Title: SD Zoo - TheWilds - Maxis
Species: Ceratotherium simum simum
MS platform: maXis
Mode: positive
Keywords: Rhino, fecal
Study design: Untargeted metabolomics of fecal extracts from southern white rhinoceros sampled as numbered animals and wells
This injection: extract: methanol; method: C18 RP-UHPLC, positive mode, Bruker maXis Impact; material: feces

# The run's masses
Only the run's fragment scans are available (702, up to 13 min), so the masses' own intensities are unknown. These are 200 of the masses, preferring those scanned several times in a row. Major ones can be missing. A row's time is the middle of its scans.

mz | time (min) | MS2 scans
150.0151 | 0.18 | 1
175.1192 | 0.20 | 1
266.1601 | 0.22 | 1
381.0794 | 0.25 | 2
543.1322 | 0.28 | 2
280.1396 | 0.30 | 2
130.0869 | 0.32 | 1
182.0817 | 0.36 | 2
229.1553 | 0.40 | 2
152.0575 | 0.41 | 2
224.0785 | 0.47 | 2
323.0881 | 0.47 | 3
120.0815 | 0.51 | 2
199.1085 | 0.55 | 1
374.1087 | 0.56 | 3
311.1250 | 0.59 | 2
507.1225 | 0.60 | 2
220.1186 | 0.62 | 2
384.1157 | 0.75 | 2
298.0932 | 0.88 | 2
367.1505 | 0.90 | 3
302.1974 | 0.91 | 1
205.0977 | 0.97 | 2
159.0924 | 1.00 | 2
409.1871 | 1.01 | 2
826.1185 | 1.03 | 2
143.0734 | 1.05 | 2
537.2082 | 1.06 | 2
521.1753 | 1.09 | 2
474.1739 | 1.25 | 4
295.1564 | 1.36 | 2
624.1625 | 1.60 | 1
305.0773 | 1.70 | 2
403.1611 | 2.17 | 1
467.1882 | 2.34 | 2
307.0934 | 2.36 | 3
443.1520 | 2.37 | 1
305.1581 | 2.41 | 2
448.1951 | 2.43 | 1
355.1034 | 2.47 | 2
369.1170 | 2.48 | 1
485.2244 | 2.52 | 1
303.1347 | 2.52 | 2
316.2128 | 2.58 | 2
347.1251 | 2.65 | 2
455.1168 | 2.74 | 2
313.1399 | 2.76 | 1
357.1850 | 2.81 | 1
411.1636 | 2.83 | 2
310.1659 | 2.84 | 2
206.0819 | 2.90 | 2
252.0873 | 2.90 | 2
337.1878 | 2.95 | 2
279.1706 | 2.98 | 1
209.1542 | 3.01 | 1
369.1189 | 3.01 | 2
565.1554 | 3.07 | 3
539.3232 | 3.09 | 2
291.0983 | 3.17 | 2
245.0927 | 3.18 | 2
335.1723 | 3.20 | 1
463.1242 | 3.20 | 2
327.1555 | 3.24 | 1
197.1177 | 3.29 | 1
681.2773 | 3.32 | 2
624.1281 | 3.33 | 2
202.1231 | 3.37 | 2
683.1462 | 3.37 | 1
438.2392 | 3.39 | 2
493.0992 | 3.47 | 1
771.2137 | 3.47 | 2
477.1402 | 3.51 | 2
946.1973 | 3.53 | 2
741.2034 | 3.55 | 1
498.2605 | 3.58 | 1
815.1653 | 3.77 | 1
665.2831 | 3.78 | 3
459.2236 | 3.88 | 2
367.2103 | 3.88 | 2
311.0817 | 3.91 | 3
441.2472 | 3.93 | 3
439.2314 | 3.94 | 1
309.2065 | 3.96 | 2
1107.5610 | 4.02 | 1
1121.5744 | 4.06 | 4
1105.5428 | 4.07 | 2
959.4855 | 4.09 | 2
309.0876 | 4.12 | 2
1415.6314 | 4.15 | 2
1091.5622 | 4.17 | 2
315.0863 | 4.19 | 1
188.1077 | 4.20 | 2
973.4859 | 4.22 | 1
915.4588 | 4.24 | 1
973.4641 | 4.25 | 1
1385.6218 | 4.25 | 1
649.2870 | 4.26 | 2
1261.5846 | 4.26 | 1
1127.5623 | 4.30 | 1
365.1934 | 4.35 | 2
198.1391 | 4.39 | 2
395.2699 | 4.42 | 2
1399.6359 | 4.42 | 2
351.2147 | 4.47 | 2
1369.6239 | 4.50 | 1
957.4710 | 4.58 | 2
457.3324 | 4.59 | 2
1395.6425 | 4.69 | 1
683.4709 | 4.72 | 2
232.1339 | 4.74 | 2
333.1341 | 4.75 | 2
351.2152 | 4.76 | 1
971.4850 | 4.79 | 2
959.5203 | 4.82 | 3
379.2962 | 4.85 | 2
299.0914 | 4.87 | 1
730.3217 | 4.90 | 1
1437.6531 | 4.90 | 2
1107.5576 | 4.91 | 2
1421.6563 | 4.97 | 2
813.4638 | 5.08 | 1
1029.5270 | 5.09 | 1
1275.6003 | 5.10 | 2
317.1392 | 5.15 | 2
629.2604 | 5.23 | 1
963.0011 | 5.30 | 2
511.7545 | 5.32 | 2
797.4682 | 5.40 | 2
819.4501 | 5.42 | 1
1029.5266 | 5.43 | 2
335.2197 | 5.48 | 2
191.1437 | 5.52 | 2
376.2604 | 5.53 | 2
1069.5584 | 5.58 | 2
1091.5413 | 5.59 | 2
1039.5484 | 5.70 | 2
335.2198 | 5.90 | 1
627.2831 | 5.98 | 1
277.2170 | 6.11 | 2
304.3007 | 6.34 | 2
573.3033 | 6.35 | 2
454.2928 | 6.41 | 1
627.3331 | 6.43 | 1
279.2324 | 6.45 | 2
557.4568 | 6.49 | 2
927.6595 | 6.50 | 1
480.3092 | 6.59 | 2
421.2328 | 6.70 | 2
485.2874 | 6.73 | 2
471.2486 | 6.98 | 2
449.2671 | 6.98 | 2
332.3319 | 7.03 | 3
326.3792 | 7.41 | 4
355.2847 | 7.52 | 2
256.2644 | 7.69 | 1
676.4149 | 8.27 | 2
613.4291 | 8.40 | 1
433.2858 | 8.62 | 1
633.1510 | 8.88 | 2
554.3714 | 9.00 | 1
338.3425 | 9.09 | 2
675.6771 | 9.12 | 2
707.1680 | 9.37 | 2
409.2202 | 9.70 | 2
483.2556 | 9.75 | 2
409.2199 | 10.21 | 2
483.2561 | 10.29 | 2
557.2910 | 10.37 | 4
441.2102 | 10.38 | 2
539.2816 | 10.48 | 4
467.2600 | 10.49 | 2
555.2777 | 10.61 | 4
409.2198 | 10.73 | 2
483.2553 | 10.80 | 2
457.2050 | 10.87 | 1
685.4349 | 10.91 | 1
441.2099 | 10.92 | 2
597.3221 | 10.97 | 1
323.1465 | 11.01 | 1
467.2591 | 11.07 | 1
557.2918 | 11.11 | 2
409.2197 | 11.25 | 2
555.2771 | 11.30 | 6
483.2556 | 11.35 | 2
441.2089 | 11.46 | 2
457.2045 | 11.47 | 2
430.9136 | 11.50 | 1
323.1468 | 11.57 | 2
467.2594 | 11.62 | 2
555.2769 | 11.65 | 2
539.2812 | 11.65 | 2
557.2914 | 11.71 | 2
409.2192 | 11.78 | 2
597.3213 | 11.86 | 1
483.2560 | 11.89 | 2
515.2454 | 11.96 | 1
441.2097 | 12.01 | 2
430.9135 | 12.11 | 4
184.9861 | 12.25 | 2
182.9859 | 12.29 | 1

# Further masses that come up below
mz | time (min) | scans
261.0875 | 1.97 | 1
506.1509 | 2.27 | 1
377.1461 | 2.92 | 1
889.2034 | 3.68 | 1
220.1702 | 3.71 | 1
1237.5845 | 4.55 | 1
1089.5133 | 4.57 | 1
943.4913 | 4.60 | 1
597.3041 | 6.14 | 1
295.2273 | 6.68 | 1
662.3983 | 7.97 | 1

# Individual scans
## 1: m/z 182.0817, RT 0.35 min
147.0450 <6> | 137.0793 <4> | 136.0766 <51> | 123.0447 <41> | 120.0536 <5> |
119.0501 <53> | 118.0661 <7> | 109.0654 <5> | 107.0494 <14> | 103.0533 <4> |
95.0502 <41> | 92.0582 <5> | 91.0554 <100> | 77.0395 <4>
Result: [M+H]+, C9H11NO3, NC(Cc1ccc(O)cc1)C(=O)O, Tyrosine [level 2].
Assigned peaks: 77.0395: C6H5+ phenyl | 91.0554: C7H7+ benzyl/tropylium | 95.0502: C6H7O+ (C3H5NO2 lost) | 107.0494: C7H7O+ hydroxybenzyl | 109.0654: C7H9O+ (C2H3NO2 lost) | 118.0661: C8H8N+ (CH2O2 + H2O lost) | 119.0501: C8H7O+ (CH5NO2 lost) | 123.0447: C7H7O2+ (C2H5NO lost) | 136.0766: C8H10NO+ tyrosine immonium | 147.0450: C9H7O2+ (H2O + NH3 lost)

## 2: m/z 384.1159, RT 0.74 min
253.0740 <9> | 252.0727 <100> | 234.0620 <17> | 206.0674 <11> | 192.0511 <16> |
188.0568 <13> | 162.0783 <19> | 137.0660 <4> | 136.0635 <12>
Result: Putatively S-N6-succinyladenosine (C14H17N5O8, [M+H]+): N(c1ncnc2c1ncn2C1OC(CO)C(O)C1O)C(CC(=O)O)C(=O)O.
Assigned peaks: 162.0783: C7H8N5+ | 192.0511: C6H10NO6+

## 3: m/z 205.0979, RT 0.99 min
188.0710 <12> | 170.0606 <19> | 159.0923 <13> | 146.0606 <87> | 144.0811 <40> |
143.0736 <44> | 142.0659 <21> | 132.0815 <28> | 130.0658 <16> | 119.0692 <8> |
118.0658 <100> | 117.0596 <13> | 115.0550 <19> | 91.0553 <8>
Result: Level 2: Tryptophan | C11H12N2O2 | [M+H]+ | NC(Cc1c[nH]c2ccccc12)C(=O)O.
Assigned peaks: 91.0553: C7H7+ | 115.0550: C9H7+ (C2H6N2O2 lost) | 118.0658: C8H8N+ (C3H5NO2 lost) | 130.0658: C9H8N+ indolylmethyl (quinolinium) | 132.0815: C9H10N+ (C2H3NO2 lost) | 142.0659: C10H8N+ (CH5NO2 lost) | 143.0736: C10H9N+• | 144.0811: C10H10N+ (CH3NO2 lost) | 146.0606: C9H8NO+ (C2H5NO lost) | 159.0923: C10H11N2+ tryptophan immonium | 170.0606: C11H8NO+ (H2O + NH3 lost) | 188.0710: C11H10NO2+ (NH3 lost)

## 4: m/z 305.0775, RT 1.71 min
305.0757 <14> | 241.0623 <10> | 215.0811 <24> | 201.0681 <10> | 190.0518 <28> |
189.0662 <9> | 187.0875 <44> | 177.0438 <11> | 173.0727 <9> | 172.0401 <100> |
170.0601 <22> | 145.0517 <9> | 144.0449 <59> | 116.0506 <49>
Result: [M+H]+ of C14H12N2O6; a weak lead is 2-(2-oxo-1,2-dihydroquinoline-4-carboxamido)succinic acid, O=C(O)CC(NC(=O)c1cc(O)nc2ccccc12)C(=O)O or something close to it.
Possible structures for C14H12N2O6 [M+H]+ (probability): 2-(2-oxo-1,2-dihydroquinoline-4-carboxamido)succinic acid, O=C(O)CC(NC(=O)c1cc(O)nc2ccccc12)C(=O)O 0.30 | not listed 0.70
Assigned peaks: 116.0506: C8H6N+ | 144.0449: C9H6NO+ | 170.0601: C11H8NO+ | 172.0401: C10H6NO2+ | 173.0727: C10H9N2O+ | 177.0438: C9H7NO3+• | 187.0875: C11H11N2O+ | 189.0662: C10H9N2O2+ | 190.0518: C10H8NO3+ | 201.0681: C11H9N2O2+ | 241.0623: C13H9N2O3+ (CH2O2 + H2O lost) | 305.0757: precursor

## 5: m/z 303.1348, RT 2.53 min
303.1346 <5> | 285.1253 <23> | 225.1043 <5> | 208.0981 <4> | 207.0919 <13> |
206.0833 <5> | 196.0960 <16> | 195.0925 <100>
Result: Tentatively Aspergillspin B, OCC(O)C(O)CC(O)c1nccc2c1[nH]c1ccccc12 (C16H18N2O4, [M+H]+).
Possible structures for C16H18N2O4 [M+H]+ (probability): Aspergillspin B, OCC(O)C(O)CC(O)c1nccc2c1[nH]c1ccccc12 0.63 | not listed 0.37
Assigned peaks: 195.0925: C13H11N2+ | 206.0833: C11H12NO3+ (C5H7NO lost) | 207.0919: C14H11N2+ | 225.1043: C14H13N2O+ (C2H6O3 lost) | 285.1253: C16H17N2O3+ (H2O lost) | 303.1346: precursor

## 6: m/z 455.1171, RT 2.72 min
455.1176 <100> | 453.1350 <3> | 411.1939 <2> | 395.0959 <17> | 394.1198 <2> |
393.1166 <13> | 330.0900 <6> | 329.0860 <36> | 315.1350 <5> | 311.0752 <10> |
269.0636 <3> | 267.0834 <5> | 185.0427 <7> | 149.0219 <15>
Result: [M+Na]+ of C18H24O12. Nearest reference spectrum Licoagroside B, CC(O)(CC(=O)O)CC(=O)OCC1OC(Oc2c(C)occc2=O)C(O)C(O)C1O; the fit is partial, so an isomer is as likely.
Assigned peaks: 149.0219: C6H6NaO3+ | 185.0427: C6H10NaO5+ | 269.0636: C10H14NaO7+ | 311.0752: C12H16NaO8+ | 329.0860: C12H18NaO9+ | 393.1166: C17H22NaO9+ (CH2O3 lost) | 395.0959: C16H20NaO10+ (C2H4O2 lost) | 455.1176: precursor

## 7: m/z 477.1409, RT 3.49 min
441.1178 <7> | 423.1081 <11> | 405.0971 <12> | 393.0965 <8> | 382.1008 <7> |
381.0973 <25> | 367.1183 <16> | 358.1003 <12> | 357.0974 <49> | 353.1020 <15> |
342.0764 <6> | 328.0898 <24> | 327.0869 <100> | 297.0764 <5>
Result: [M+H]+ of C23H24O11; probably COc1cc(-c2cc(=O)c3c(O)c(C4OC(CO)C(O)C(O)C4O)c(OC)cc3o2)ccc1O or a near isomer.
Assigned peaks: 297.0764: C17H13O5+ | 327.0869: C18H15O6+ | 353.1020: C20H17O6+ | 357.0974: C19H17O7+ | 367.1183: C21H19O6+ | 381.0973: C21H17O7+ | 405.0971: C23H17O7+ | 423.1081: C23H19O8+ (3 H2O lost) | 441.1178: C23H21O9+ (2 H2O lost)

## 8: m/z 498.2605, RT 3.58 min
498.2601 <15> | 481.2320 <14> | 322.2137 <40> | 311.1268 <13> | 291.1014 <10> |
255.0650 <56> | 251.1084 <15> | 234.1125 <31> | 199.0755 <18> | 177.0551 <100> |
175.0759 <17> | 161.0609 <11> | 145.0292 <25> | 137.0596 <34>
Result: [M+H]+ of C27H35N3O6; a weak lead is COc1cc(C=CC(=O)NCCCCN(CCCN)C(=O)C=Cc2ccc(O)c(OC)c2)ccc1O or something close to it.
Possible structures for C27H35N3O6 [M+H]+ (probability): COc1cc(C=CC(=O)NCCCCN(CCCN)C(=O)C=Cc2ccc(O)c(OC)c2)ccc1O 0.30 | Di-feruloyl-spermidine, COc1cc(C=CC(=O)NCCCCNCCCNC(=O)C=Cc2ccc(O)c(OC)c2)ccc1O 0.28 | COc1cc(C=CC(=O)NCCCN(CCCCN)C(=O)C=Cc2ccc(O)c(OC)c2)ccc1O 0.05 | COc1cc(C=CC(=O)N(CCCCNCCCN)C(=O)C=Cc2ccc(O)c(OC)c2)ccc1O 0.05 | not listed 0.32
Assigned peaks: 137.0596: C8H9O2+ | 145.0292: C9H5O2+ | 161.0609: C10H9O2+ | 175.0759: C11H11O2+ | 177.0551: C10H9O3+ | 199.0755: C13H11O2+ | 234.1125: C13H16NO3+ | 251.1084: C17H15O2+ | 255.0650: C13H9N3O3+• | 311.1268: C14H19N2O6+ | 322.2137: C17H28N3O3+ | 498.2601: precursor

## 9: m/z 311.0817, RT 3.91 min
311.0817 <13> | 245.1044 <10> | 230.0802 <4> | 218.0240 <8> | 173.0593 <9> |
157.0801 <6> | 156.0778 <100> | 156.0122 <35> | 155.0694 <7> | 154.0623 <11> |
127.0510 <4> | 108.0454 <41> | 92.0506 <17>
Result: [M+H]+ of C12H14N4O4S, probably Sulfadimethoxine, COc1cc(NS(=O)(=O)c2ccc(N)cc2)nc(OC)n1.
Possible structures for C12H14N4O4S [M+H]+ (probability): Sulfadimethoxine, COc1cc(NS(=O)(=O)c2ccc(N)cc2)nc(OC)n1 0.79 | sulphamoprine, COc1cc(OC)nc(NS(=O)(=O)c2ccc(N)cc2)n1 0.09 | Sulfadoxine, COc1ncnc(NS(=O)(=O)c2ccc(N)cc2)c1OC 0.05 | not listed 0.07
Assigned peaks: 92.0506: C6H6N+ | 108.0454: C6H6NO+ | 127.0510: C5H7N2O2+ | 154.0623: C6H8N3O2+ | 156.0122: C6H6NO2S+ | 156.0778: C6H10N3O2+ | 218.0240: C6H8N3O4S+ (C6H7N lost) | 245.1044: C12H13N4O2+ (H2O2S lost) | 311.0817: precursor

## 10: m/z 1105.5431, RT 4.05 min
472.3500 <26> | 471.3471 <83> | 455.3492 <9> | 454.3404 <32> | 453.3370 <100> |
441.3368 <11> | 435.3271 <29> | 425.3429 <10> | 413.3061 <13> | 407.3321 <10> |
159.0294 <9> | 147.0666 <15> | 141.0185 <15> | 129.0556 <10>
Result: [M+H]+ of C53H84O24; a weak lead is CC1OC(OC2C(OC3C(OC4CCC5(C)C(CCC6(C)C5CC=C5C7CC(C)(C(=O)OC8OC(CO)C(O)C(O)C8O)CC(O)C7(C)CCC56C)C4(C)CO)OC(C(=O)O)C(O)C3O)OCC(O)C2O)C(O)C(O)C1O or something close to it.
Assigned peaks: 129.0556: C6H9O3+ | 141.0185: C6H5O4+ | 147.0666: C6H11O4+ | 159.0294: C6H7O5+ | 407.3321: C29H43O+ | 413.3061: C27H41O3+ | 425.3429: C29H45O2+ | 435.3271: C30H43O2+ | 441.3368: C29H45O3+ | 453.3370: C30H45O3+ | 471.3471: C30H47O4+

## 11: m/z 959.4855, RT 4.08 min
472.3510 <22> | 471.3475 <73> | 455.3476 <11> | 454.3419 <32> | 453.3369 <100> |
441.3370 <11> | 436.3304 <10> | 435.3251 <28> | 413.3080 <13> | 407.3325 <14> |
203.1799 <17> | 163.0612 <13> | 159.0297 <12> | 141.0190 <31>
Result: [M+H]+ of C47H74O20; a weak lead is CC1(C)CCC2(C(=O)OC3OC(CO)C(O)C(O)C3O)CCC3(C)C(=CCC4C5(C)CC(O)C(OC6OC(C(=O)O)C(O)C(OC7OCC(O)C(O)C7O)C6O)C(C)(CO)C5CCC43C)C2C1 or something close to it.
Possible structures for C47H74O20 [M+H]+ (probability): CC1(C)CCC2(C(=O)OC3OC(CO)C(O)C(O)C3O)CCC3(C)C(=CCC4C5(C)CC(O)C(OC6OC(C(=O)O)C(O)C(OC7OCC(O)C(O)C7O)C6O)C(C)(CO)C5CCC43C)C2C1 0.10 | not listed 0.90
Assigned peaks: 141.0190: C6H5O4+ | 159.0297: C6H7O5+ | 163.0612: C6H11O5+ | 203.1799: C15H23+ | 407.3325: C29H43O+ | 413.3080: C27H41O3+ | 441.3370: C29H45O3+ | 453.3369: C30H45O3+ | 471.3475: C30H47O4+

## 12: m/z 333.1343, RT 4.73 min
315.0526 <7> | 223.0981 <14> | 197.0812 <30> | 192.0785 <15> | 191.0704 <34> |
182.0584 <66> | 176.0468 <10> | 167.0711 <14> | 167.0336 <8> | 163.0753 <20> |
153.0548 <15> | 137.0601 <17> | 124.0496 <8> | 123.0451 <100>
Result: [M+H]+ of C18H20O6; a weak lead is COc1cc(C2COc3cc(O)ccc3C2)c(O)c(OC)c1OC or something close to it.
Possible structures for C18H20O6 [M+H]+ (probability): COc1cc(C2COc3cc(O)ccc3C2)c(O)c(OC)c1OC 0.10 | 5'-Hydroxy-3'-methoxysativan, COc1c(O)cc(C2COc3cc(O)ccc3C2)c(OC)c1OC 0.08 | Lonchocarpan, COc1cc(O)c(OC)c(OC)c1C1COc2cc(O)ccc2C1 0.08 | COc1cc(O)c(C2COc3cc(O)ccc3C2)c(OC)c1OC (in silico) 0.03 | not listed 0.71
Assigned peaks: 123.0451: C7H7O2+ | 137.0601: C8H9O2+ | 153.0548: C8H9O3+ | 163.0753: C10H11O2+ | 167.0711: C9H11O3+ | 182.0584: C9H10O4+• | 191.0704: C11H11O3+ | 192.0785: C11H12O3+• | 197.0812: C10H13O4+ | 223.0981: C12H15O4+

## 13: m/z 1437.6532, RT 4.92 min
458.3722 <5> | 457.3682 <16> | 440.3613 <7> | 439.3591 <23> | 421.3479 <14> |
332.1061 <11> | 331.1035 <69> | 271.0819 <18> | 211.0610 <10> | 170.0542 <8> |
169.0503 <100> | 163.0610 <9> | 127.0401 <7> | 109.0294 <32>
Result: soyasaponin Ab, C67H104O33, [M+H]+, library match (level 2). SMILES C1(O)C(OC2OCC(O)C(OC3OC(COC(C)=O)C(OC(C)=O)C(OC(C)=O)C3OC(C)=O)C2O)C2(C)CCC3(C)C(=CCC4C5(C)CCC(OC6OC(C(=O)O)C(O)C(O)C6OC6OC(CO)C(O)C(O)C6OC6OC(CO)C(O)C(O)C6O)C(C)(CO)C5CCC43C)C2CC1(C)C Regioisomers cannot be ruled out by MS2.

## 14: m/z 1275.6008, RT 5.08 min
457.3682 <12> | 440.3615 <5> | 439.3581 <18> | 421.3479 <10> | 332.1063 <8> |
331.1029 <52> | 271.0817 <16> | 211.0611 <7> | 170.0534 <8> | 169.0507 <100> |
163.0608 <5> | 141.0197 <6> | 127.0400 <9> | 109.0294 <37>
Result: [M+H]+ of C61H94O28; probably Soyasaponin Af, CC(=O)OCC1OC(OC2C(O)COC(OC3C(O)C(C)(C)CC4C5=CCC6C7(C)CCC(OC8OC(C(=O)O)C(O)C(O)C8OC8OC(CO)C(O)C(O)C8O)C(C)(CO)C7CCC6(C)C5(C)CCC43C)C2O)C(OC(C)=O)C(OC(C)=O)C1OC(C)=O or a near isomer.
Assigned peaks: 109.0294: C6H5O2+ | 127.0400: C6H7O3+ | 141.0197: C6H5O4+ | 163.0608: C6H11O5+ | 169.0507: C8H9O4+ | 211.0611: C10H11O5+ | 271.0817: C12H15O7+ | 331.1029: C14H19O9+ | 421.3479: C30H45O+ | 439.3581: C30H47O2+ | 457.3682: C30H49O3+

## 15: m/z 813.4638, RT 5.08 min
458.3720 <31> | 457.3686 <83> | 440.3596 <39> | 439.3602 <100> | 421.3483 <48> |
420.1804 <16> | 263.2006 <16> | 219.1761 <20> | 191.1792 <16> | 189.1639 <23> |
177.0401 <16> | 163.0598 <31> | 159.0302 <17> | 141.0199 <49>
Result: [M+H]+ of C42H68O15; a weak lead is Kudzusaponin SA1, CC1(C)CC2C3=CCC4C5(C)CCC(OC6OC(C(=O)O)C(O)C(O)C6OC6OC(CO)C(O)C(O)C6O)C(C)(CO)C5CCC4(C)C3(C)CCC2(C)C(O)C1O or something close to it.
Possible structures for C42H68O15 [M+H]+ (probability): Kudzusaponin SA1, CC1(C)CC2C3=CCC4C5(C)CCC(OC6OC(C(=O)O)C(O)C(O)C6OC6OC(CO)C(O)C(O)C6O)C(C)(CO)C5CCC4(C)C3(C)CCC2(C)C(O)C1O 0.35 | CC1(CO)CCC2(CO)C(O)CC3(C)C(=CCC4C5(C)CCC(OC6OC(C(=O)O)C(O)C(OC7OC(CO)C(O)C(O)C7O)C6O)C(C)(C)C5CCC43C)C2C1 0.04 | CC1(CO)CC(O)C2(C)CCC3(C)C(=CCC4C5(C)CCC(OC6OC(C(=O)O)C(O)C(O)C6OC6OC(CO)C(O)C(O)C6O)C(C)(CO)C5CCC43C)C2C1 0.04 | not listed 0.57
Assigned peaks: 141.0199: C6H5O4+ | 159.0302: C6H7O5+ | 177.0401: C6H9O6+ | 189.1639: C14H21+ | 219.1761: C15H23O+ | 263.2006: C17H27O2+ | 420.1804: C22H28O8+• | 421.3483: C30H45O+ | 439.3602: C30H47O2+ | 457.3686: C30H49O3+

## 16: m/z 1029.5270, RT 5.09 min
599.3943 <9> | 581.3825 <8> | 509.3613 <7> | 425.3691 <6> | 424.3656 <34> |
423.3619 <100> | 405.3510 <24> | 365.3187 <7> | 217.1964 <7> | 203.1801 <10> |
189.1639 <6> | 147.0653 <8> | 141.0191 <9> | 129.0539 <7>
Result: [M+H]+ of C51H80O21: Pisumsaponin I, CC1OC(OC2C(OC3C(OC4CCC5(C)C(CCC6(C)C5CC=C5C7CC(C)(C)CC(OC(=O)CC(=O)O)C7(C)CCC56C)C4(C)CO)OC(C(=O)O)C(O)C3O)OC(CO)C(O)C2O)C(O)C(O)C1O, or an isomer much like it.
Assigned peaks: 141.0191: C6H5O4+ | 147.0653: C6H11O4+ | 189.1639: C14H21+ | 203.1801: C15H23+ | 217.1964: C16H25+ | 423.3619: C30H47O+ | 599.3943: C36H55O7+

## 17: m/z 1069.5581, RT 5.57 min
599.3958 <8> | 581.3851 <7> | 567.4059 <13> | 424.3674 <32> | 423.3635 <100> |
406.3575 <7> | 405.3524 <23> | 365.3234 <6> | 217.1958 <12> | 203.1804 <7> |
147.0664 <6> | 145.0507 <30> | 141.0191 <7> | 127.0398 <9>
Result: [M+H]+ of C54H84O21; probably Soyasaponin bg, CC1=C(O)C(=O)CC(OC2CC(C)(C)CC3C4=CCC5C6(C)CCC(OC7OC(C(=O)O)C(O)C(O)C7OC7OC(CO)C(O)C(O)C7OC7OC(C)C(O)C(O)C7O)C(C)(CO)C6CCC5(C)C4(C)CCC23C)O1 or a near isomer.
Assigned peaks: 127.0398: C6H7O3+ | 141.0191: C6H5O4+ | 145.0507: C6H9O4+ | 147.0664: C6H11O4+ | 203.1804: C15H23+ | 217.1958: C16H25+ | 365.3234: C27H41+ | 405.3524: C30H45+ | 423.3635: C30H47O+ | 599.3958: C36H55O7+

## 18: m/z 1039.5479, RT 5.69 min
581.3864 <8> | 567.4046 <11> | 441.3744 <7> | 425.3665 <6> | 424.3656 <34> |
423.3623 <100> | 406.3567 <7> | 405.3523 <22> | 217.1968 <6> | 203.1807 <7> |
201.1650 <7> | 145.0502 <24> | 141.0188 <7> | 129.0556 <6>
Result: [M+H]+ of C53H82O20; probably 3-Rha(1-2)Ara(1-2)GluA-22-DDMP Soyasaponenol B (NMR), CC1=C(O)C(=O)CC(OC2CC(C)(C)CC3C4=CCC5C6(C)CCC(OC7OC(C(=O)O)C(O)C(O)C7OC7OCC(O)C(O)C7OC7OC(C)C(O)C(O)C7O)C(C)(CO)C6CCC5(C)C4(C)CCC23C)O1 or a near isomer. Class: Organooxygen compounds.
Assigned peaks: 129.0556: C6H9O3+ | 141.0188: C6H5O4+ | 145.0502: C6H9O4+ | 201.1650: C15H21+ | 203.1807: C15H23+ | 217.1968: C16H25+ | 405.3523: C30H45+ | 423.3623: C30H47O+ | 441.3744: C30H49O2+ | 581.3864: C36H53O6+

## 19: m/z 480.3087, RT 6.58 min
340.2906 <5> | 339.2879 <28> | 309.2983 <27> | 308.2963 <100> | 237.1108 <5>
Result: Probably LPE 18:1, C23H46NO7P, as [M+H]+.
Assigned peaks: 308.2963: C20H38NO+

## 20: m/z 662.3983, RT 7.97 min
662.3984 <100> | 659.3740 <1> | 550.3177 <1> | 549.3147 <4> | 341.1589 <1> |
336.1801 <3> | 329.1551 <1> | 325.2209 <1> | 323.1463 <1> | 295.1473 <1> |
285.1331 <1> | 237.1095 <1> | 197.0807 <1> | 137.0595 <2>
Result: Tentatively Enniatin B, CC(C)C1OC(=O)C(C(C)C)N(C)C(=O)C(C(C)C)OC(=O)C(C(C)C)N(C)C(=O)C(C(C)C)OC(=O)C(C(C)C)N(C)C1=O (C33H57N3O9, [M+Na]+).
Possible structures for C33H57N3O9 [M+Na]+ (probability): Enniatin B, CC(C)C1OC(=O)C(C(C)C)N(C)C(=O)C(C(C)C)OC(=O)C(C(C)C)N(C)C(=O)C(C(C)C)OC(=O)C(C(C)C)N(C)C1=O 0.70 | CCC(C)C1OC(=O)C(C(C)C)N(C)C(=O)C(C(C)C)OC(=O)C(C(C)C)N(C)C(=O)C(C(C)C)OC(=O)C(C(C)C)NC1=O 0.05 | CCC(C)C1OC(=O)C(C(C)C)NC(=O)C(C(C)C)OC(=O)C(C(C)C)N(C)C(=O)C(C(C)C)OC(=O)C(C(C)C)N(C)C1=O 0.04 | not listed 0.21
Assigned peaks: 237.1095: C8H17N2O6+ | 329.1551: C23H21O2+ | 549.3147: C27H46N2NaO8+ | 662.3984: precursor

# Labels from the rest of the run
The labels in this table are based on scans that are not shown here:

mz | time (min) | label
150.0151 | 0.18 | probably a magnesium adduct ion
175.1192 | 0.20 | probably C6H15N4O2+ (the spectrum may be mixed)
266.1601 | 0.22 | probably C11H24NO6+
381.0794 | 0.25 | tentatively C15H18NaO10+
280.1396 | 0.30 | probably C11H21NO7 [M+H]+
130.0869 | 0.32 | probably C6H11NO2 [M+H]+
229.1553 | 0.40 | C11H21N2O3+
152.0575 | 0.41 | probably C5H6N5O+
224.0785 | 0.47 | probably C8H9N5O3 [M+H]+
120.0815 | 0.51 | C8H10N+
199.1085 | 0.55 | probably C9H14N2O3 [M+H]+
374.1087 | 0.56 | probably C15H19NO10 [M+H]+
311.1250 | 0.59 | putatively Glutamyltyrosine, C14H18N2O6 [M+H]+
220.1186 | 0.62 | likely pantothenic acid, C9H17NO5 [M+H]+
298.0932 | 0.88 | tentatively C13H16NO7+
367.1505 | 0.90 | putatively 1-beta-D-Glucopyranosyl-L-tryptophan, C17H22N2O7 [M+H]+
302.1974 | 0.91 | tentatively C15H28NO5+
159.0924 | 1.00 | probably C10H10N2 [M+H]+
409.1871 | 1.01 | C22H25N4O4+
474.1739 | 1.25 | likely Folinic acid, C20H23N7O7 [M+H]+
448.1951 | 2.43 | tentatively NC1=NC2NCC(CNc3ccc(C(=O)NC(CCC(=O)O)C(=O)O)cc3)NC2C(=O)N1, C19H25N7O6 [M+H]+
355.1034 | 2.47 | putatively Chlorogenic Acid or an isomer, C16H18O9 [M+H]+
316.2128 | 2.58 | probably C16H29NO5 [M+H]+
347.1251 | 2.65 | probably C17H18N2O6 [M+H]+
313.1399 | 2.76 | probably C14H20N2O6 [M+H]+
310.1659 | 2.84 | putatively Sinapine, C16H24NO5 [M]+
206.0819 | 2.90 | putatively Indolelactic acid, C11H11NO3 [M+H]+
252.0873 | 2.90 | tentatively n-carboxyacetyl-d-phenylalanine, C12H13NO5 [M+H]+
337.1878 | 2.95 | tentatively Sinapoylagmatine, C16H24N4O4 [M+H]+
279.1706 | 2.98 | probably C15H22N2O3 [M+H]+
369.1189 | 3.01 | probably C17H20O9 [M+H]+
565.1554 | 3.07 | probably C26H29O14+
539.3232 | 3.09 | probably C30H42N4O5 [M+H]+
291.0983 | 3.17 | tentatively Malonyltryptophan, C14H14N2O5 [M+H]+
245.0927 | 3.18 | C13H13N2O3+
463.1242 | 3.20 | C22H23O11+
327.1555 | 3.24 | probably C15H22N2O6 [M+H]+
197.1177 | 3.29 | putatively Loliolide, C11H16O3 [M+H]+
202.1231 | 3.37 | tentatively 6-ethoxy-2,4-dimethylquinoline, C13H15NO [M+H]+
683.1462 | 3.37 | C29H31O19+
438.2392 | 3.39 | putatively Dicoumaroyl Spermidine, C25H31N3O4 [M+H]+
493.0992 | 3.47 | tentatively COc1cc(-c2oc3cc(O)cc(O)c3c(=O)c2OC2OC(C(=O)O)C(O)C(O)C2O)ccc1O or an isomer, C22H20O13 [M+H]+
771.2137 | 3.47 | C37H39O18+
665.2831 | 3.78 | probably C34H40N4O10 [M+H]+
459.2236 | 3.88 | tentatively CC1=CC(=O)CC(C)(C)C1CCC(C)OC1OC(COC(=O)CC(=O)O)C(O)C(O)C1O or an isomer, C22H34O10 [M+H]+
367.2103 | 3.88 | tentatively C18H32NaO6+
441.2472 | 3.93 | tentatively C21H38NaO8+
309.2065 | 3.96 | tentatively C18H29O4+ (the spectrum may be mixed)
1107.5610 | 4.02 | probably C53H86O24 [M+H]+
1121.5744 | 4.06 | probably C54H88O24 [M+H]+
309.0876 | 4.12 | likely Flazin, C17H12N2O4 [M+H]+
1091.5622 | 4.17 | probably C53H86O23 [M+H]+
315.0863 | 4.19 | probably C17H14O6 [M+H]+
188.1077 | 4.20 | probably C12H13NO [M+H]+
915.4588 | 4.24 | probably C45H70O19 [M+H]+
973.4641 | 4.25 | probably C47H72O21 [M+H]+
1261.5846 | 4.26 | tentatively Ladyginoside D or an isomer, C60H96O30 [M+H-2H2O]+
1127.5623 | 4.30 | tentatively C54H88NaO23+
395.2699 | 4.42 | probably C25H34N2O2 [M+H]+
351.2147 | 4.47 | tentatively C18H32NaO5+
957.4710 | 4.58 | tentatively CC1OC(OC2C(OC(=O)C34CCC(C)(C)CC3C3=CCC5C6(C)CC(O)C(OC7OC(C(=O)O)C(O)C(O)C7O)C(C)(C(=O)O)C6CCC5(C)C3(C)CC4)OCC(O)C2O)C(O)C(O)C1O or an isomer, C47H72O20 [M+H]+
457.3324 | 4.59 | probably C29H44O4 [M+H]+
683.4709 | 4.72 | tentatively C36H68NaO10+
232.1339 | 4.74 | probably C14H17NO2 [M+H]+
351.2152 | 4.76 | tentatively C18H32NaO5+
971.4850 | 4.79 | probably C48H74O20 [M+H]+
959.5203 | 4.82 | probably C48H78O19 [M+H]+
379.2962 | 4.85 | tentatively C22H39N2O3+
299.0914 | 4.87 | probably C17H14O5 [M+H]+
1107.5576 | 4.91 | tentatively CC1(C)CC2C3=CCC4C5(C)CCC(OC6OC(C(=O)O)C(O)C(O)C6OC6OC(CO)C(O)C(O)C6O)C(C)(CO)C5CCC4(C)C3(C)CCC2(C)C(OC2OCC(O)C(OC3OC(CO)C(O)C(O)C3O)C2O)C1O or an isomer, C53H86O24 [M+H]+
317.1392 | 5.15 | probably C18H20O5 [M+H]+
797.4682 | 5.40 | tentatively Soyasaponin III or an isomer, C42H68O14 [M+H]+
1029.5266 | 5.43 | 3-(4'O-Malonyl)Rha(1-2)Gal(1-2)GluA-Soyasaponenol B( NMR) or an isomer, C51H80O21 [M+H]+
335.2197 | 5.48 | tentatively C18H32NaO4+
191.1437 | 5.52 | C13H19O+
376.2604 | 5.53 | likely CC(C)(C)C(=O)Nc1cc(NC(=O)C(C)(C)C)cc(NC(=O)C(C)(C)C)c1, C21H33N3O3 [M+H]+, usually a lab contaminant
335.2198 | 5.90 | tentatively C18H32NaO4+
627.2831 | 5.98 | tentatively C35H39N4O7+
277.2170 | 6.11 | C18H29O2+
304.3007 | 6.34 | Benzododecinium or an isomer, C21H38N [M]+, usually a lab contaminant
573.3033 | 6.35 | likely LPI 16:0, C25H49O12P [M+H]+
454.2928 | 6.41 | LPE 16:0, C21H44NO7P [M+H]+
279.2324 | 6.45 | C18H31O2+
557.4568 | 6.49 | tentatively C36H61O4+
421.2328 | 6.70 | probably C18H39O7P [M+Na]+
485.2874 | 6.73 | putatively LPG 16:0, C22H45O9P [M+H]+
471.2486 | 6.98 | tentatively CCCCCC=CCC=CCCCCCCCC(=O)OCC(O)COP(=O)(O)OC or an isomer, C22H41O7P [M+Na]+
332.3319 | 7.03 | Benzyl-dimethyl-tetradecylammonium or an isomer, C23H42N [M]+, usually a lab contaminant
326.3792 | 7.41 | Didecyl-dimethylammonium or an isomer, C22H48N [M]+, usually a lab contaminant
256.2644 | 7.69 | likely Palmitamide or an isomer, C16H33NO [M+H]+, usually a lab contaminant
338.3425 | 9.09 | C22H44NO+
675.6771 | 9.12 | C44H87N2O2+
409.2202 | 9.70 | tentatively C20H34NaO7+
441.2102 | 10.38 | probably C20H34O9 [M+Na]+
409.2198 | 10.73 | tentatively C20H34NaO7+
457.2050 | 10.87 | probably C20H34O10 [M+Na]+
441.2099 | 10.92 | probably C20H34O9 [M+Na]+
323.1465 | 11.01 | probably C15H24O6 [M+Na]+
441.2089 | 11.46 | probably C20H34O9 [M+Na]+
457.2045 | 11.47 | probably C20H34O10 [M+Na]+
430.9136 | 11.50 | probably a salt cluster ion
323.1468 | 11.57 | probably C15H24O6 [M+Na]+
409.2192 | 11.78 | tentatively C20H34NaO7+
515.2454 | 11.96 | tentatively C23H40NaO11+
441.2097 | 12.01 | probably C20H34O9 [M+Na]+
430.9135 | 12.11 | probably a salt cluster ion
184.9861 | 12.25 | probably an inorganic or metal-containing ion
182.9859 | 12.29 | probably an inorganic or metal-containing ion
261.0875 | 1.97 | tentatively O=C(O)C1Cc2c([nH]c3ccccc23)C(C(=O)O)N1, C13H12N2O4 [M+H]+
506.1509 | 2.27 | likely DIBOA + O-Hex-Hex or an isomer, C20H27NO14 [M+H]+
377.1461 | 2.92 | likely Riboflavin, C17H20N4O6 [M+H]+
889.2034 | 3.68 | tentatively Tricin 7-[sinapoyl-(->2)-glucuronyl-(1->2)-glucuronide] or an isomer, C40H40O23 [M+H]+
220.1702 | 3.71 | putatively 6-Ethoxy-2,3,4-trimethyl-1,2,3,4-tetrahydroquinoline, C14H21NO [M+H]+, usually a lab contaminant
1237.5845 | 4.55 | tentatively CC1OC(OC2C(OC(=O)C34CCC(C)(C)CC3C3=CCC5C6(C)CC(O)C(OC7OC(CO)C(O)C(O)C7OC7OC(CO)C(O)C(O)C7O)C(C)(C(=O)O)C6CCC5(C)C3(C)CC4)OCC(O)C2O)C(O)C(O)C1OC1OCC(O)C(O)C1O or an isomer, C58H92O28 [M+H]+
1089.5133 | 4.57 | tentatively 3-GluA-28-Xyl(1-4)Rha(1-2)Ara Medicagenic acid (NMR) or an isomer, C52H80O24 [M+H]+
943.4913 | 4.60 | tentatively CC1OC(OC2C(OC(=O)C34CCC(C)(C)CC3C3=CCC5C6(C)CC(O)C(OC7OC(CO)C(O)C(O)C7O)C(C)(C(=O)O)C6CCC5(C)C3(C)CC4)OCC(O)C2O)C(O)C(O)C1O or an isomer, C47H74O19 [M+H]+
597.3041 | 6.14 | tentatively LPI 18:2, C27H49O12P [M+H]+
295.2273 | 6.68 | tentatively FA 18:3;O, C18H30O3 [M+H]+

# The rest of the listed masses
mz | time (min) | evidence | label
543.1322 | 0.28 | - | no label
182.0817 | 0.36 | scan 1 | putatively Tyrosine, C9H11NO3 [M+H]+
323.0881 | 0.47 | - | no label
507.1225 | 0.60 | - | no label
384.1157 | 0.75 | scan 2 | putatively S-N6-succinyladenosine, C14H17N5O8 [M+H]+
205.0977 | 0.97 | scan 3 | putatively Tryptophan, C11H12N2O2 [M+H]+
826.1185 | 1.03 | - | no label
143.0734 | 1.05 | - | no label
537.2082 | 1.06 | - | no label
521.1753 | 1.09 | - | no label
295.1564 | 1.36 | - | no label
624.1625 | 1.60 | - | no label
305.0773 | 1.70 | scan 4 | tentatively 2-(2-oxo-1,2-dihydroquinoline-4-carboxamido)succinic acid or an isomer, C14H12N2O6 [M+H]+
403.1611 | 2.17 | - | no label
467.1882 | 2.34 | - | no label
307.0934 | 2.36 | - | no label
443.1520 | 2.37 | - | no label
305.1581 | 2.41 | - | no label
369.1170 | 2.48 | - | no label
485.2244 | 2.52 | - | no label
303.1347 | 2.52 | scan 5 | tentatively Aspergillspin B, C16H18N2O4 [M+H]+
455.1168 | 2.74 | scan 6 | tentatively Licoagroside B or an isomer, C18H24O12 [M+Na]+
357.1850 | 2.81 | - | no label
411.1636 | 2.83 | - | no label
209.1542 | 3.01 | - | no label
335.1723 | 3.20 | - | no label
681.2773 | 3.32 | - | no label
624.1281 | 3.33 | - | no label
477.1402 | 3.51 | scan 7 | likely COc1cc(-c2cc(=O)c3c(O)c(C4OC(CO)C(O)C(O)C4O)c(OC)cc3o2)ccc1O or an isomer, C23H24O11 [M+H]+
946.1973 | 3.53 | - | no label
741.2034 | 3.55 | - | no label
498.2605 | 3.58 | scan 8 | tentatively COc1cc(C=CC(=O)NCCCCN(CCCN)C(=O)C=Cc2ccc(O)c(OC)c2)ccc1O or an isomer, C27H35N3O6 [M+H]+
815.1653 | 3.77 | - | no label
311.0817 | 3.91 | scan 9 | likely Sulfadimethoxine, C12H14N4O4S [M+H]+, often an added standard
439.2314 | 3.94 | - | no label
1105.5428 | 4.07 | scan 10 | tentatively CC1OC(OC2C(OC3C(OC4CCC5(C)C(CCC6(C)C5CC=C5C7CC(C)(C(=O)OC8OC(CO)C(O)C(O)C8O)CC(O)C7(C)CCC56C)C4(C)CO)OC(C(=O)O)C(O)C3O)OCC(O)C2O)C(O)C(O)C1O or an isomer, C53H84O24 [M+H]+
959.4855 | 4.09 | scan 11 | tentatively CC1(C)CCC2(C(=O)OC3OC(CO)C(O)C(O)C3O)CCC3(C)C(=CCC4C5(C)CC(O)C(OC6OC(C(=O)O)C(O)C(OC7OCC(O)C(O)C7O)C6O)C(C)(CO)C5CCC43C)C2C1 or an isomer, C47H74O20 [M+H]+
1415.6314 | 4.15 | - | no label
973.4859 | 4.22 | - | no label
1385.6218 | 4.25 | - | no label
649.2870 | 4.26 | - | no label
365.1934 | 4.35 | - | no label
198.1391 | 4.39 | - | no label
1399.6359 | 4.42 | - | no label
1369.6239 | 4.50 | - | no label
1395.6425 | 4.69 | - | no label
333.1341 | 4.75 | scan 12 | tentatively COc1cc(C2COc3cc(O)ccc3C2)c(O)c(OC)c1OC or an isomer, C18H20O6 [M+H]+
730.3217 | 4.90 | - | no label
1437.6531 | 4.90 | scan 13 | putatively soyasaponin Ab or an isomer, C67H104O33 [M+H]+
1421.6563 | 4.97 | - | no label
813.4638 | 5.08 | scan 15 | tentatively Kudzusaponin SA1 or an isomer, C42H68O15 [M+H]+
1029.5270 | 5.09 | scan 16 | Pisumsaponin I or an isomer, C51H80O21 [M+H]+
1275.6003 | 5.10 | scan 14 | likely Soyasaponin Af or an isomer, C61H94O28 [M+H]+
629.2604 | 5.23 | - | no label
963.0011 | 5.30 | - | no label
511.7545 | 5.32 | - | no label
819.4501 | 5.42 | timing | probably [M+Na]+ of the molecule that gives 797.4682 (tentatively Soyasaponin III or an isomer)
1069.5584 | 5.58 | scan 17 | likely Soyasaponin bg or an isomer, C54H84O21 [M+H]+
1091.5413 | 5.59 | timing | probably [M+Na]+ of the molecule that gives 1069.5584 (likely Soyasaponin bg or an isomer)
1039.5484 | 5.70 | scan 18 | likely 3-Rha(1-2)Ara(1-2)GluA-22-DDMP Soyasaponenol B (NMR) or an isomer, C53H82O20 [M+H]+
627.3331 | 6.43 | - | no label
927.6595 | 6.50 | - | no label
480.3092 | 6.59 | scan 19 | likely LPE 18:1, C23H46NO7P [M+H]+
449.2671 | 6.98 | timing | probably [M+H]+ of the molecule that gives 471.2486 (tentatively CCCCCC=CCC=CCCCCCCCC(=O)OCC(O)COP(=O)(O)OC or an isomer)
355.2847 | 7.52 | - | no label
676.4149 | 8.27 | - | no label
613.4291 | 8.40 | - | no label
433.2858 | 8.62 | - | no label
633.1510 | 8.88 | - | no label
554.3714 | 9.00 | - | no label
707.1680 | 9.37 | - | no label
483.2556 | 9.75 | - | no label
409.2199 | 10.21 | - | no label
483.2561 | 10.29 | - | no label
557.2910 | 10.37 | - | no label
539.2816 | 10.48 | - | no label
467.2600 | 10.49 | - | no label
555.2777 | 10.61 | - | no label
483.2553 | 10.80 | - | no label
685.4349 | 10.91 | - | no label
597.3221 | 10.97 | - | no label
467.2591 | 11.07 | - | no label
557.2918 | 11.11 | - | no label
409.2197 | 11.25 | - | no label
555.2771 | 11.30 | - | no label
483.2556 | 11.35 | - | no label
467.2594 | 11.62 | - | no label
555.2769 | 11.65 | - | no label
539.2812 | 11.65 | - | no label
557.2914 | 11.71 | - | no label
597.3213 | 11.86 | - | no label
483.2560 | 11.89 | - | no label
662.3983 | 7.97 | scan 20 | tentatively Enniatin B, C33H57N3O9 [M+Na]+

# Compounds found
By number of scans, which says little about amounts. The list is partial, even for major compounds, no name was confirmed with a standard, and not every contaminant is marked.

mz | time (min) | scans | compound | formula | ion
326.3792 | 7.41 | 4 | Didecyl-dimethylammonium or an isomer, usually a lab contaminant | C22H48N | [M]+
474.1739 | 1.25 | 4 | likely Folinic acid | C20H23N7O7 | [M+H]+
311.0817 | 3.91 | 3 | likely Sulfadimethoxine, often an added standard | C12H14N4O4S | [M+H]+
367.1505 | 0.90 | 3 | putatively 1-beta-D-Glucopyranosyl-L-tryptophan | C17H22N2O7 | [M+H]+
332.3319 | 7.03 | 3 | Benzyl-dimethyl-tetradecylammonium or an isomer, usually a lab contaminant | C23H42N | [M]+
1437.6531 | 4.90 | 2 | putatively soyasaponin Ab or an isomer | C67H104O33 | [M+H]+
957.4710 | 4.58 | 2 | tentatively CC1OC(OC2C(OC(=O)C34CCC(C)(C)CC3C3=CCC5C6(C)CC(O)C(OC7OC(C(=O)O)C(O)C(O)C7O)C(C)(C(=O)O)C6CCC5(C)C3(C)CC4)OCC(O)C2O)C(O)C(O)C1O or an isomer | C47H72O20 | [M+H]+
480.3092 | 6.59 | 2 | likely LPE 18:1 | C23H46NO7P | [M+H]+
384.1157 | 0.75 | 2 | putatively S-N6-succinyladenosine | C14H17N5O8 | [M+H]+
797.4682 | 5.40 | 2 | tentatively Soyasaponin III or an isomer | C42H68O14 | [M+H]+
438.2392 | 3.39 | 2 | putatively Dicoumaroyl Spermidine | C25H31N3O4 | [M+H]+
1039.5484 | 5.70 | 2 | likely 3-Rha(1-2)Ara(1-2)GluA-22-DDMP Soyasaponenol B (NMR) or an isomer | C53H82O20 | [M+H]+
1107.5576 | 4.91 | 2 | tentatively CC1(C)CC2C3=CCC4C5(C)CCC(OC6OC(C(=O)O)C(O)C(O)C6OC6OC(CO)C(O)C(O)C6O)C(C)(CO)C5CCC4(C)C3(C)CCC2(C)C(OC2OCC(O)C(OC3OC(CO)C(O)C(O)C3O)C2O)C1O or an isomer | C53H86O24 | [M+H]+
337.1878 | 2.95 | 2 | tentatively Sinapoylagmatine | C16H24N4O4 | [M+H]+
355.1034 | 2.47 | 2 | putatively Chlorogenic Acid or an isomer | C16H18O9 | [M+H]+
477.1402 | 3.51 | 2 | likely COc1cc(-c2cc(=O)c3c(O)c(C4OC(CO)C(O)C(O)C4O)c(OC)cc3o2)ccc1O or an isomer | C23H24O11 | [M+H]+
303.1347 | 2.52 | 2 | tentatively Aspergillspin B | C16H18N2O4 | [M+H]+
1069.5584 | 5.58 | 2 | likely Soyasaponin bg or an isomer | C54H84O21 | [M+H]+
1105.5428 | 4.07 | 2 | tentatively CC1OC(OC2C(OC3C(OC4CCC5(C)C(CCC6(C)C5CC=C5C7CC(C)(C(=O)OC8OC(CO)C(O)C(O)C8O)CC(O)C7(C)CCC56C)C4(C)CO)OC(C(=O)O)C(O)C3O)OCC(O)C2O)C(O)C(O)C1O or an isomer | C53H84O24 | [M+H]+
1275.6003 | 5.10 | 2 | likely Soyasaponin Af or an isomer | C61H94O28 | [M+H]+
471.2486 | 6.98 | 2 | tentatively CCCCCC=CCC=CCCCCCCCC(=O)OCC(O)COP(=O)(O)OC or an isomer | C22H41O7P | [M+Na]+
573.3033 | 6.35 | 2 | likely LPI 16:0 | C25H49O12P | [M+H]+
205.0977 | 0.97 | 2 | putatively Tryptophan | C11H12N2O2 | [M+H]+
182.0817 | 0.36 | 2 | putatively Tyrosine | C9H11NO3 | [M+H]+
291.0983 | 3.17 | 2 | tentatively Malonyltryptophan | C14H14N2O5 | [M+H]+
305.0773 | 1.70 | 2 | tentatively 2-(2-oxo-1,2-dihydroquinoline-4-carboxamido)succinic acid or an isomer | C14H12N2O6 | [M+H]+
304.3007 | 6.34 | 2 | Benzododecinium or an isomer, usually a lab contaminant | C21H38N | [M]+
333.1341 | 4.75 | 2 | tentatively COc1cc(C2COc3cc(O)ccc3C2)c(O)c(OC)c1OC or an isomer | C18H20O6 | [M+H]+
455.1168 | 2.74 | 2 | tentatively Licoagroside B or an isomer | C18H24O12 | [M+Na]+
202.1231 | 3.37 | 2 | tentatively 6-ethoxy-2,4-dimethylquinoline | C13H15NO | [M+H]+
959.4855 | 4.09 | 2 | tentatively CC1(C)CCC2(C(=O)OC3OC(CO)C(O)C(O)C3O)CCC3(C)C(=CCC4C5(C)CC(O)C(OC6OC(C(=O)O)C(O)C(OC7OCC(O)C(O)C7O)C6O)C(C)(CO)C5CCC43C)C2C1 or an isomer | C47H74O20 | [M+H]+
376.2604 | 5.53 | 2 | likely CC(C)(C)C(=O)Nc1cc(NC(=O)C(C)(C)C)cc(NC(=O)C(C)(C)C)c1, usually a lab contaminant | C21H33N3O3 | [M+H]+
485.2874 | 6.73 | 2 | putatively LPG 16:0 | C22H45O9P | [M+H]+
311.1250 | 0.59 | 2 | putatively Glutamyltyrosine | C14H18N2O6 | [M+H]+
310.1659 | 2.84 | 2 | putatively Sinapine | C16H24NO5 | [M]+
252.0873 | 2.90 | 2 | tentatively n-carboxyacetyl-d-phenylalanine | C12H13NO5 | [M+H]+
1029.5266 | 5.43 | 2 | 3-(4'O-Malonyl)Rha(1-2)Gal(1-2)GluA-Soyasaponenol B( NMR) or an isomer | C51H80O21 | [M+H]+
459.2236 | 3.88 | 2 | tentatively CC1=CC(=O)CC(C)(C)C1CCC(C)OC1OC(COC(=O)CC(=O)O)C(O)C(O)C1O or an isomer | C22H34O10 | [M+H]+
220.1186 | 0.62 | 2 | likely pantothenic acid | C9H17NO5 | [M+H]+
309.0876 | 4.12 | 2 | likely Flazin | C17H12N2O4 | [M+H]+
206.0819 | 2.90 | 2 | putatively Indolelactic acid | C11H11NO3 | [M+H]+
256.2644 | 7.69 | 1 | likely Palmitamide or an isomer, usually a lab contaminant | C16H33NO | [M+H]+
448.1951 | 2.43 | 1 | tentatively NC1=NC2NCC(CNc3ccc(C(=O)NC(CCC(=O)O)C(=O)O)cc3)NC2C(=O)N1 | C19H25N7O6 | [M+H]+
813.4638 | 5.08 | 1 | tentatively Kudzusaponin SA1 or an isomer | C42H68O15 | [M+H]+
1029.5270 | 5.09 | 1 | Pisumsaponin I or an isomer | C51H80O21 | [M+H]+
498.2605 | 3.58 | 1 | tentatively COc1cc(C=CC(=O)NCCCCN(CCCN)C(=O)C=Cc2ccc(O)c(OC)c2)ccc1O or an isomer | C27H35N3O6 | [M+H]+
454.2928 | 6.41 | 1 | LPE 16:0 | C21H44NO7P | [M+H]+
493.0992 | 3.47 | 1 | tentatively COc1cc(-c2oc3cc(O)cc(O)c3c(=O)c2OC2OC(C(=O)O)C(O)C(O)C2O)ccc1O or an isomer | C22H20O13 | [M+H]+
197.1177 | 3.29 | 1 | putatively Loliolide | C11H16O3 | [M+H]+
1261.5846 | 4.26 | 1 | tentatively Ladyginoside D or an isomer | C60H96O30 | [M+H-2H2O]+
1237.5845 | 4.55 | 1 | tentatively CC1OC(OC2C(OC(=O)C34CCC(C)(C)CC3C3=CCC5C6(C)CC(O)C(OC7OC(CO)C(O)C(O)C7OC7OC(CO)C(O)C(O)C7O)C(C)(C(=O)O)C6CCC5(C)C3(C)CC4)OCC(O)C2O)C(O)C(O)C1OC1OCC(O)C(O)C1O or an isomer | C58H92O28 | [M+H]+
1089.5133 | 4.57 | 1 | tentatively 3-GluA-28-Xyl(1-4)Rha(1-2)Ara Medicagenic acid (NMR) or an isomer | C52H80O24 | [M+H]+
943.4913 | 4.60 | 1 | tentatively CC1OC(OC2C(OC(=O)C34CCC(C)(C)CC3C3=CCC5C6(C)CC(O)C(OC7OC(CO)C(O)C(O)C7O)C(C)(C(=O)O)C6CCC5(C)C3(C)CC4)OCC(O)C2O)C(O)C(O)C1O or an isomer | C47H74O19 | [M+H]+
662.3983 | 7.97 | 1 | tentatively Enniatin B | C33H57N3O9 | [M+Na]+
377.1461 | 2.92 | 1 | likely Riboflavin | C17H20N4O6 | [M+H]+
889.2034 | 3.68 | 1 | tentatively Tricin 7-[sinapoyl-(->2)-glucuronyl-(1->2)-glucuronide] or an isomer | C40H40O23 | [M+H]+
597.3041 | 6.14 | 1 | tentatively LPI 18:2 | C27H49O12P | [M+H]+
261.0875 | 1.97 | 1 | tentatively O=C(O)C1Cc2c([nH]c3ccccc23)C(C(=O)O)N1 | C13H12N2O4 | [M+H]+
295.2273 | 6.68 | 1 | tentatively FA 18:3;O | C18H30O3 | [M+H]+
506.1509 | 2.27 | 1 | likely DIBOA + O-Hex-Hex or an isomer | C20H27NO14 | [M+H]+
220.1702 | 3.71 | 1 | putatively 6-Ethoxy-2,3,4-trimethyl-1,2,3,4-tetrahydroquinoline, usually a lab contaminant | C14H21NO | [M+H]+